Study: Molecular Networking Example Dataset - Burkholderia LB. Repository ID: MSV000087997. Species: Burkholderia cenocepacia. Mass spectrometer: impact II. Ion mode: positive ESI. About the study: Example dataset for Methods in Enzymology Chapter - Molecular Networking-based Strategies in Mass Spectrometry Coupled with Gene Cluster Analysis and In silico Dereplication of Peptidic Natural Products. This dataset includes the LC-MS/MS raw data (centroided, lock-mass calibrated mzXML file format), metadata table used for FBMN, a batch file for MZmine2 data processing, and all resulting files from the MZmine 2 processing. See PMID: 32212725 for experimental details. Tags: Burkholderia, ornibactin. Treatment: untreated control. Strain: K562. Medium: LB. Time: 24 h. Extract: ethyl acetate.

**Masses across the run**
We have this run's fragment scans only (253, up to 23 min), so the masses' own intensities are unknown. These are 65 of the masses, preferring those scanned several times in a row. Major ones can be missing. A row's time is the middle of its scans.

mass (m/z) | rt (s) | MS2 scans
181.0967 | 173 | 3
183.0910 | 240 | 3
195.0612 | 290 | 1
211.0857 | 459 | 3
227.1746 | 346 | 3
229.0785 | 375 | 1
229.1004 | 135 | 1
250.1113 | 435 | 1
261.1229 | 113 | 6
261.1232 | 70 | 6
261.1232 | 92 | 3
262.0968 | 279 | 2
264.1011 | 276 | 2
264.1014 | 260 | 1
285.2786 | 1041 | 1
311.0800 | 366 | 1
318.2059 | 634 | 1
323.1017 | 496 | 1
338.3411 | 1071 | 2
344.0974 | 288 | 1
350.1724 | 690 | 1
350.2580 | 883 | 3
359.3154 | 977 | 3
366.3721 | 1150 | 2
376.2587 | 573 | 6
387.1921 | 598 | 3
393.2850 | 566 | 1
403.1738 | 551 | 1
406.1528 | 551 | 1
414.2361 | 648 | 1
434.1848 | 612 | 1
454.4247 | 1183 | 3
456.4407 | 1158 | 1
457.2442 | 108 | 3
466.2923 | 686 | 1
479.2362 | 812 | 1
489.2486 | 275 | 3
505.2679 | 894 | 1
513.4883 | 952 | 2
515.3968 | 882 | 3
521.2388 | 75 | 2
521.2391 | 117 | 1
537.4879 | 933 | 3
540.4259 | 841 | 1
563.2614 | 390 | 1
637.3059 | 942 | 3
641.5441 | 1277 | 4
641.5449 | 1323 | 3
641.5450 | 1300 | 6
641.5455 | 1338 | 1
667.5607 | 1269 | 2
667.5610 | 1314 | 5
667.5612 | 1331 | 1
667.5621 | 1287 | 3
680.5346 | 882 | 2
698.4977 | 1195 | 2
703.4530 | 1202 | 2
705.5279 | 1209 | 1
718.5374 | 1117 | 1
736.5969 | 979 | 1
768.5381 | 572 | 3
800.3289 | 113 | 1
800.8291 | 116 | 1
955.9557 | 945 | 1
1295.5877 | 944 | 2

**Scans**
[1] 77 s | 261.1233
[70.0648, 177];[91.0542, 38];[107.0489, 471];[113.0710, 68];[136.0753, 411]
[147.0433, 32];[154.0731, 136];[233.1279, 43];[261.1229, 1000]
[M+H]+, C14H16N2O3, C1CCC2C(O)=NC(Cc3ccc(O)cc3)C(=O)N12, cyclo(tyrosyl-prolyl) [level 2].
Peak formulas, by exact mass:
- 70.0648 = C4H8N+ pyrrolinium (proline/pyrrolidine immonium)
- 107.0489 = C7H7O+ hydroxybenzyl
- 113.0710 = C5H9N2O+
- 136.0753 = C8H10NO+ tyrosine immonium
- 147.0433 = C9H7O2+
- 233.1279 = C13H17N2O2+ (loss of CO)
- 261.1229 = C14H17N2O3+ (precursor)

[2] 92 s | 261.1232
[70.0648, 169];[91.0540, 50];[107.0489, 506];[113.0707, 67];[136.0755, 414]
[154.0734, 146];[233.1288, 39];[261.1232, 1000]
Tentative: cyclo(tyrosyl-prolyl) (C14H16N2O3, [M+H]+), Oc1ccc(CC2N=C(O)C3CCCN3C2=O)cc1, or a close isomer. Belongs to Carboxylic acids and derivatives.
Peak formulas, by exact mass:
- 70.0648 = C4H8N+
- 91.0540 = C7H7+
- 107.0489 = C7H7O+
- 113.0707 = C5H9N2O+
- 136.0755 = C8H10NO+
- 233.1288 = C13H17N2O2+ (loss of CO)
- 261.1232 = C14H17N2O3+ (precursor)

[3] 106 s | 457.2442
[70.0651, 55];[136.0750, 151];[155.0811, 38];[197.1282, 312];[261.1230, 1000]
Tentatively Mabetailiamide, CC(C)C1NC(=O)C2CCCN2C(=O)C(Cc2ccc(O)cc2)NC(=O)C2CCCN2C1=O or a related isomer (C24H32N4O5, [M+H]+). Estimated probability 0.59. Likely class: Carboxylic acids and derivatives.
Peak formulas, by exact mass:
- 70.0651 = C4H8N+
- 136.0750 = C8H10NO+
- 197.1282 = C10H17N2O2+
- 261.1230 = C14H17N2O3+

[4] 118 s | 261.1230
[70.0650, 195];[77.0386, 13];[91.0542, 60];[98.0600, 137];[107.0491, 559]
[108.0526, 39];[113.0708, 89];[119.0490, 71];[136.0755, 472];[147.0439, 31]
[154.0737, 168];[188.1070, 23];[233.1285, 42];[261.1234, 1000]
Neutral formula C14H16N2O3 ([M+H]+); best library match cyclo(tyrosyl-prolyl), SMILES N1=C(O)C2CCCN2C(=O)C1Cc1ccc(O)cc1. (Carboxylic acids and derivatives).
Peak formulas, by exact mass:
- 70.0650 = C4H8N+ pyrrolinium (proline/pyrrolidine immonium)
- 91.0542 = C7H7+ benzyl/tropylium
- 98.0600 = C5H8NO+
- 107.0491 = C7H7O+ hydroxybenzyl
- 113.0708 = C5H9N2O+
- 119.0490 = C8H7O+
- 136.0755 = C8H10NO+ tyrosine immonium
- 147.0439 = C9H7O2+
- 188.1070 = C12H14NO+ (loss of C2H3NO2)
- 233.1285 = C13H17N2O2+ (loss of CO)
- 261.1234 = C14H17N2O3+ (precursor)

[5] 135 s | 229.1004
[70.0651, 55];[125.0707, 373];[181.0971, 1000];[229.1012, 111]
Tentatively cyclo(methionylpropyl), CSCCC1NC(=O)C2CCCN2C1=O or a related isomer (C10H16N2O2S, [M+H]+). Estimated probability 0.60.
Peak formulas, by exact mass:
- 70.0651 = C4H8N+
- 125.0707 = C6H9N2O+
- 181.0971 = C9H13N2O2+ (loss of CH4S)
- 229.1012 = C10H17N2O2S+ (precursor)

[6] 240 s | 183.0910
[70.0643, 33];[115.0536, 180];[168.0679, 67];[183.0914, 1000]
Ion C12H11N2+, likely [M+H]+ of C12H10N2; structure open. Estimated probability 0.98.
Peak formulas, by exact mass:
- 115.0536 = C9H7+ (loss of C3H4N2)
- 183.0914 = C12H11N2+ (precursor)
Candidates for C12H10N2 [M+H]+, with the chance of each:
- 44% Harman, Cc1nccc2c1[nH]c1ccccc12
- 8% Marinoquinoline A, Cc1nc2ccccc2c2cc[nH]c12
- 6% 2,6-dimethylpyrrolo[3,2-f]indole, CC1=Cc2cc3c(cc2=N1)N=C(C)C=3
- 42% something else

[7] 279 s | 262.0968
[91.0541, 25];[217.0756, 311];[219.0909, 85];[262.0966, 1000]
Ion C16H12N3O+, likely [M+H]+ of C16H11N3O; structure open. This scan alone may not settle the call. Estimated probability 0.88.
Peak formulas, by exact mass:
- 91.0541 = C7H7+
- 217.0756 = C15H9N2+ (loss of CH3NO)
- 219.0909 = C15H11N2+ (loss of HNCO)
- 262.0966 = C16H12N3O+ (precursor)

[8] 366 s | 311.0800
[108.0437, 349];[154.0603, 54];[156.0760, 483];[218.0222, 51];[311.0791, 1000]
[M+H]+ of C12H14N4O4S, probably Sulfadimethoxine, COc1cc(NS(=O)(=O)c2ccc(N)cc2)nc(OC)n1. Estimated probability 0.81. Likely class: Benzene and substituted derivatives.
Peak formulas, by exact mass:
- 108.0437 = C6H6NO+
- 154.0603 = C6H8N3O2+
- 156.0760 = C6H10N3O2+
- 218.0222 = C6H8N3O4S+ (loss of C6H7N)
- 311.0791 = C12H15N4O4S+ (precursor)
Candidates for C12H14N4O4S [M+H]+, with the chance of each:
- 81% Sulfadimethoxine, COc1cc(NS(=O)(=O)c2ccc(N)cc2)nc(OC)n1
- 10% Sulfadoxine, COc1ncnc(NS(=O)(=O)c2ccc(N)cc2)c1OC
- 6% sulphamoprine, COc1cc(OC)nc(NS(=O)(=O)c2ccc(N)cc2)n1
- 3% something else

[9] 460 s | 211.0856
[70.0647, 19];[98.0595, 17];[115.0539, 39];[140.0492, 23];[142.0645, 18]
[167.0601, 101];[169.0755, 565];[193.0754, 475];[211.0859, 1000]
[M+H]+ of C13H10N2O, probably 1-acetyl beta carboline, CC(=O)c1nccc2c1[nH]c1ccccc12. Estimated probability 0.74.
Peak formulas, by exact mass:
- 115.0539 = C9H7+ (loss of C4H4N2O)
- 167.0601 = C11H7N2+ (loss of C2H4O)
- 169.0755 = C11H9N2+ (loss of C2H2O)
- 193.0754 = C13H9N2+ (loss of H2O)
- 211.0859 = C13H11N2O+ (precursor)
Candidates for C13H10N2O [M+H]+, with the chance of each:
- 74% 1-acetyl beta carboline, CC(=O)c1nccc2c1[nH]c1ccccc12
- 5% 1-(3H-benzo[e]benzimidazol-2-yl)ethanone, CC(=O)c1nc2c(ccc3ccccc32)[nH]1
- 21% something else

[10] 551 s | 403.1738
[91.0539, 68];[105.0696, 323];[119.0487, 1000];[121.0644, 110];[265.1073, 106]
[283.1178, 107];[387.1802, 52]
Ion C22H27O7+, likely [M+H]+ of C22H26O7; structure open. Estimated probability 0.95. Likely class: Benzene and substituted derivatives.
Peak formulas, by exact mass:
- 91.0539 = C7H7+
- 105.0696 = C8H9+
- 119.0487 = C8H7O+
- 121.0644 = C8H9O+
- 265.1073 = C14H17O5+
- 283.1178 = C14H19O6+
Candidates for C22H26O7 [M+H]+, with the chance of each:
- 6% Cc1ccc(C2OC3COC(c4ccc(CO)cc4)OC3C(C(O)CO)O2)cc1 (in silico)
- 4% Cc1ccc(C2OCC3OC(c4ccc(CO)cc4)OC(C(O)CO)C3O2)cc1 (in silico)
- 4% Cc1ccc(C(=O)OCC(O)C(O)C(O)C2COC(c3ccc(C)cc3)O2)cc1 (in silico)
- 86% something else

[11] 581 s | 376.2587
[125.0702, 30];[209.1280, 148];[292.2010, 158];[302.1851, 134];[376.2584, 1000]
[M+H]+ of C21H33N3O3, probably CC(C)(C)C(=O)Nc1cc(NC(=O)C(C)(C)C)cc(NC(=O)C(C)(C)C)c1. Estimated probability 0.72.
Peak formulas, by exact mass:
- 125.0702 = C6H9N2O+
- 209.1280 = C11H17N2O2+
- 292.2010 = C16H26N3O2+ (loss of C5H8O)
- 302.1851 = C17H24N3O2+ (loss of C4H10O)
- 376.2584 = C21H34N3O3+ (precursor)
Candidates for C21H33N3O3 [M+H]+, with the chance of each:
- 72% CC(C)(C)C(=O)Nc1cc(NC(=O)C(C)(C)C)cc(NC(=O)C(C)(C)C)c1
- 28% something else

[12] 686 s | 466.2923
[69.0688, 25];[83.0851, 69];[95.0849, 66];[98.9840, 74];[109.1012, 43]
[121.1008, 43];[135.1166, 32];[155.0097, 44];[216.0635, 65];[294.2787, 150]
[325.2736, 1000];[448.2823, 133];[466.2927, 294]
Level 3: LPE 17:1 | C22H44NO7P | [M+H]+.
Peak formulas, by exact mass:
- 83.0851 = C6H11+
- 95.0849 = C7H11+
- 98.9840 = H4O4P+
- 109.1012 = C8H13+
- 121.1008 = C9H13+
- 155.0097 = C3H8O5P+
- 294.2787 = C19H36NO+
- 325.2736 = C20H37O3+
- 448.2823 = C22H43NO6P+ (loss of H2O)
- 466.2927 = C22H45NO7P+ (precursor)

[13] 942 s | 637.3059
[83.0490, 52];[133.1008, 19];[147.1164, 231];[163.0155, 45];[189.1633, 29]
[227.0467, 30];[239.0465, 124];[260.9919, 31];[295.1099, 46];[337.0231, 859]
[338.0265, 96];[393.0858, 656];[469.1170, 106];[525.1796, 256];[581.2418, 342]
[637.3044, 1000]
Tentatively CC(C)(C)c1ccc(OP2(=O)OCC3(CO2)COP(=O)(Oc2ccc(C(C)(C)C)cc2C(C)(C)C)OC3)c(C(C)(C)C)c1 (C33H50O8P2, [M+H]+). Estimated probability 0.63.
Peak formulas, by exact mass:
- 83.0490 = C5H7O+
- 147.1164 = C11H15+
- 163.0155 = C5H8O4P+
- 393.0858 = C15H23O8P2+
- 469.1170 = C21H27O8P2+
- 525.1796 = C25H35O8P2+
- 581.2418 = C29H43O8P2+ (loss of C4H8)
- 637.3044 = C33H51O8P2+ (precursor)
Candidates for C33H50O8P2 [M+H]+, with the chance of each:
- 63% CC(C)(C)c1ccc(OP2(=O)OCC3(CO2)COP(=O)(Oc2ccc(C(C)(C)C)cc2C(C)(C)C)OC3)c(C(C)(C)C)c1
- 37% something else

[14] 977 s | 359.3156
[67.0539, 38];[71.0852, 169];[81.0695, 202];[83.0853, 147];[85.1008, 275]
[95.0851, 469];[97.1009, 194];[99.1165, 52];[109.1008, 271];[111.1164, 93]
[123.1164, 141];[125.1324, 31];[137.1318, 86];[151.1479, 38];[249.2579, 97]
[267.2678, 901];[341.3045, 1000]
[M+H]+ of C21H42O4. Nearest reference: MG 18:0; the fit is partial. (monoacylglycerol).
Peak formulas, by exact mass:
- 67.0539 = C5H7+
- 71.0852 = C5H11+
- 81.0695 = C6H9+
- 83.0853 = C6H11+
- 85.1008 = C6H13+
- 95.0851 = C7H11+
- 97.1009 = C7H13+
- 99.1165 = C7H15+
- 109.1008 = C8H13+
- 111.1164 = C8H15+
- 123.1164 = C9H15+
- 125.1324 = C9H17+
- 137.1318 = C10H17+
- 151.1479 = C11H19+
- 249.2579 = C18H33+
- 267.2678 = C18H35O+ (loss of C3H8O3)
- 341.3045 = C21H41O3+ (loss of H2O)

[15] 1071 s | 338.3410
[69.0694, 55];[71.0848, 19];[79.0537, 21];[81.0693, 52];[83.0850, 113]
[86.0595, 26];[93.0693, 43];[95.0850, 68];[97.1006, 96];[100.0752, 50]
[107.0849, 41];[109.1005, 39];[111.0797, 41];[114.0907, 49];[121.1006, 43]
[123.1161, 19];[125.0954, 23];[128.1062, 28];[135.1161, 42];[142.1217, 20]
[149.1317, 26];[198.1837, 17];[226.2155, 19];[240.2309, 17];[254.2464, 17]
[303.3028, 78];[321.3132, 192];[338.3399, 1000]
FA 22:1 amide, C22H43NO, [M+H]+ (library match). Double-bond position and branching are not determined. Compound class: fatty acid amide.
Peak formulas, by exact mass:
- 81.0693 = C6H9+
- 83.0850 = C6H11+
- 86.0595 = C4H8NO+
- 93.0693 = C7H9+
- 95.0850 = C7H11+
- 97.1006 = C7H13+
- 100.0752 = C5H10NO+
- 107.0849 = C8H11+
- 109.1005 = C8H13+
- 111.0797 = C7H11O+
- 114.0907 = C6H12NO+
- 121.1006 = C9H13+
- 123.1161 = C9H15+
- 125.0954 = C8H13O+
- 128.1062 = C7H14NO+
- 135.1161 = C10H15+
- 142.1217 = C8H16NO+
- 149.1317 = C11H17+
- 198.1837 = C12H24NO+
- 226.2155 = C14H28NO+
- 240.2309 = C15H30NO+ (loss of C7H14)
- 254.2464 = C16H32NO+ (loss of C6H12)
- 303.3028 = C22H39+ (loss of H2O + NH3)
- 321.3132 = C22H41O+ (loss of NH3)
- 338.3399 = C22H44NO+ (precursor)

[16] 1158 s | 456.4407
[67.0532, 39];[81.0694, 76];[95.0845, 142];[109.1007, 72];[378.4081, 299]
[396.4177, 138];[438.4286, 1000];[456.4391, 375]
Likely the lipid Cer 28:0;O2 (C28H57NO3, [M+H]+). Estimated probability 0.82.
Peak formulas, by exact mass:
- 81.0694 = C6H9+
- 95.0845 = C7H11+
- 109.1007 = C8H13+
- 378.4081 = C26H52N+ (loss of C2H6O3)
- 396.4177 = C26H54NO+ (loss of C2H4O2)
- 438.4286 = C28H56NO2+ (loss of H2O)
- 456.4391 = C28H58NO3+ (precursor)

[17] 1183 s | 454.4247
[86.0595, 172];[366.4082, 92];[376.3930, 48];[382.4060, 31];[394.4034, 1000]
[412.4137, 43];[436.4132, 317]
Ion C28H56NO3+, likely [M+H]+ of C28H55NO3; structure open. Estimated probability 0.87.
Peak formulas, by exact mass:
- 86.0595 = C4H8NO+
- 366.4082 = C25H52N+ (loss of C3H4O3)
- 376.3930 = C26H50N+ (loss of C2H6O3)
- 394.4034 = C26H52NO+ (loss of C2H4O2)
- 412.4137 = C26H54NO2+ (loss of C2H2O)
- 436.4132 = C28H54NO2+ (loss of H2O)
Candidates for C28H55NO3 [M+H]+, with the chance of each:
- 12% CCCCCCCCCCCCCCCCCCCCCCCC(=O)C(CO)NC(C)=O (in silico)
- 88% something else

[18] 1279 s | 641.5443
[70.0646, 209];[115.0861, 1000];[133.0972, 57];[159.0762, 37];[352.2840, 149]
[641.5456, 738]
Ion C37H73N2O6+, likely [M+H]+ of C37H72N2O6; structure open. Estimated probability 0.83. Likely class: Carboxylic acids and derivatives.
Peak formulas, by exact mass:
- 70.0646 = C4H8N+
- 115.0861 = C5H11N2O+
- 133.0972 = C5H13N2O2+
- 352.2840 = C21H38NO3+
- 641.5456 = C37H73N2O6+ (precursor)

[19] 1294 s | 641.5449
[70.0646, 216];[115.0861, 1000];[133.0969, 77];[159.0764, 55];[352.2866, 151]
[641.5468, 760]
Ion C37H73N2O6+, likely [M+H]+ of C37H72N2O6; structure open. Estimated probability 0.82. Likely class: Carboxylic acids and derivatives.
Peak formulas, by exact mass:
- 70.0646 = C4H8N+
- 115.0861 = C5H11N2O+
- 133.0969 = C5H13N2O2+
- 159.0764 = C6H11N2O3+
- 641.5468 = C37H73N2O6+ (precursor)

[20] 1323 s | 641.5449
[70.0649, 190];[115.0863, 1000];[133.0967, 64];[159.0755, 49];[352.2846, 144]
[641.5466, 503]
Ion C37H73N2O6+, likely [M+H]+ of C37H72N2O6; structure open. Estimated probability 0.83.
Peak formulas, by exact mass:
- 70.0649 = C4H8N+
- 115.0863 = C5H11N2O+
- 133.0967 = C5H13N2O2+
- 159.0755 = C6H11N2O3+
- 352.2846 = C21H38NO3+
- 641.5466 = C37H73N2O6+ (precursor)

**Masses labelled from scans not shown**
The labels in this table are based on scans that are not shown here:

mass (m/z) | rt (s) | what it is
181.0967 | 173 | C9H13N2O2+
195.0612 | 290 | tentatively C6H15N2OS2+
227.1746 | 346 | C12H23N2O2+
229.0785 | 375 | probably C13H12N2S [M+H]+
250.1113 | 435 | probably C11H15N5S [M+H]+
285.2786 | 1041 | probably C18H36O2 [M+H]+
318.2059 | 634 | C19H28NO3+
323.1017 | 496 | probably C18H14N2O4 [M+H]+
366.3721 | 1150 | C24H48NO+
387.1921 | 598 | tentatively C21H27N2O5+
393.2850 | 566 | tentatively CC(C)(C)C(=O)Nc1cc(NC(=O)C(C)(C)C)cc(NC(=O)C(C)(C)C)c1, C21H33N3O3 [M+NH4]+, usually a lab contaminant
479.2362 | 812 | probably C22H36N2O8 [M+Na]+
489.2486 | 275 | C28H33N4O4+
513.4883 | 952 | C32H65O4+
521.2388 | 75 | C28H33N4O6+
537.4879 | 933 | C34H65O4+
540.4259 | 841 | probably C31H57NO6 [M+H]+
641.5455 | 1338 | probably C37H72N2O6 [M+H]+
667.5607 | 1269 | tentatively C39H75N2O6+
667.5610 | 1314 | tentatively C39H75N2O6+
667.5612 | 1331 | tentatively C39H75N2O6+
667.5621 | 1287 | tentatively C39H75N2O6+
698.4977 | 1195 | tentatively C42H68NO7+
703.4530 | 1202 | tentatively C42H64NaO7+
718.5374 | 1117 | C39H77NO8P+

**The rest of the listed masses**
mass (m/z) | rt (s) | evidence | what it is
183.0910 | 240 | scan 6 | probably C12H10N2 [M+H]+
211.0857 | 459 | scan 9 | likely 1-acetyl beta carboline, C13H10N2O [M+H]+
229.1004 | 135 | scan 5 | tentatively cyclo(methionylpropyl) or an isomer, C10H16N2O2S [M+H]+
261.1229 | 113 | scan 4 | putatively cyclo(tyrosyl-prolyl), C14H16N2O3 [M+H]+
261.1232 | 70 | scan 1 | putatively cyclo(tyrosyl-prolyl), C14H16N2O3 [M+H]+
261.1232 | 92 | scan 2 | tentatively cyclo(tyrosyl-prolyl) or an isomer, C14H16N2O3 [M+H]+
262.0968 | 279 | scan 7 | probably C16H11N3O [M+H]+
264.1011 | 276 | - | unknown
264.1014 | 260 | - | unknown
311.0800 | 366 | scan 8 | likely Sulfadimethoxine, C12H14N4O4S [M+H]+, often an added standard
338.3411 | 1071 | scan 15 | putatively FA 22:1 amide, C22H43NO [M+H]+, usually a lab contaminant
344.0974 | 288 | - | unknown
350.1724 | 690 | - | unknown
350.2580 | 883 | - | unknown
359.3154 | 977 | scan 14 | tentatively MG 18:0 or an isomer, C21H42O4 [M+H]+
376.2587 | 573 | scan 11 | likely CC(C)(C)C(=O)Nc1cc(NC(=O)C(C)(C)C)cc(NC(=O)C(C)(C)C)c1, C21H33N3O3 [M+H]+, usually a lab contaminant
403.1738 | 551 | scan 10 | probably C22H26O7 [M+H]+
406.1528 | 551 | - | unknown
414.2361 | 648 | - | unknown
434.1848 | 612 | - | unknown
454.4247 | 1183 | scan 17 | probably C28H55NO3 [M+H]+
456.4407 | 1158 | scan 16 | likely Cer 28:0;O2, C28H57NO3 [M+H]+
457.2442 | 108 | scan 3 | tentatively Mabetailiamide or an isomer, C24H32N4O5 [M+H]+
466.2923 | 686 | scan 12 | LPE 17:1, C22H44NO7P [M+H]+
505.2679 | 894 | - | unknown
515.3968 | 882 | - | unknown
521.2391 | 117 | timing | probably [2M+H]+ of the molecule that gives 261.1229 (putatively cyclo(tyrosyl-prolyl))
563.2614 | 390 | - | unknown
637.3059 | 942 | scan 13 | tentatively CC(C)(C)c1ccc(OP2(=O)OCC3(CO2)COP(=O)(Oc2ccc(C(C)(C)C)cc2C(C)(C)C)OC3)c(C(C)(C)C)c1, C33H50O8P2 [M+H]+, usually a lab contaminant
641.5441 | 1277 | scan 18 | probably C37H72N2O6 [M+H]+
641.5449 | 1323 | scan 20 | probably C37H72N2O6 [M+H]+
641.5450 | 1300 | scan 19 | probably C37H72N2O6 [M+H]+
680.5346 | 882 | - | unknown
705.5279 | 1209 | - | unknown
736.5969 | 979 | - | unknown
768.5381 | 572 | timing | probably [2M+NH4]+ of the molecule that gives 376.2587 (C21H33N3O3), usually a lab contaminant
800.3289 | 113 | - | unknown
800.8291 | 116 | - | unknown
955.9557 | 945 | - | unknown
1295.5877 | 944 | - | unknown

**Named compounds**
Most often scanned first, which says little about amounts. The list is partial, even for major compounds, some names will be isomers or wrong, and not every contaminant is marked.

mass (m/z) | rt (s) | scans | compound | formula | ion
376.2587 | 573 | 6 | likely CC(C)(C)C(=O)Nc1cc(NC(=O)C(C)(C)C)cc(NC(=O)C(C)(C)C)c1, usually a lab contaminant | C21H33N3O3 | [M+H]+
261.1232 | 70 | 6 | putatively cyclo(tyrosyl-prolyl) | C14H16N2O3 | [M+H]+
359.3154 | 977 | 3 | tentatively MG 18:0 or an isomer | C21H42O4 | [M+H]+
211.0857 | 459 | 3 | likely 1-acetyl beta carboline | C13H10N2O | [M+H]+
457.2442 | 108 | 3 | tentatively Mabetailiamide or an isomer | C24H32N4O5 | [M+H]+
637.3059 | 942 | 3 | tentatively CC(C)(C)c1ccc(OP2(=O)OCC3(CO2)COP(=O)(Oc2ccc(C(C)(C)C)cc2C(C)(C)C)OC3)c(C(C)(C)C)c1, usually a lab contaminant | C33H50O8P2 | [M+H]+
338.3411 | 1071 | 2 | putatively FA 22:1 amide, usually a lab contaminant | C22H43NO | [M+H]+
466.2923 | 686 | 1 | LPE 17:1 | C22H44NO7P | [M+H]+
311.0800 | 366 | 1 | likely Sulfadimethoxine, often an added standard | C12H14N4O4S | [M+H]+
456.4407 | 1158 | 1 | likely Cer 28:0;O2 | C28H57NO3 | [M+H]+
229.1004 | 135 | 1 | tentatively cyclo(methionylpropyl) or an isomer | C10H16N2O2S | [M+H]+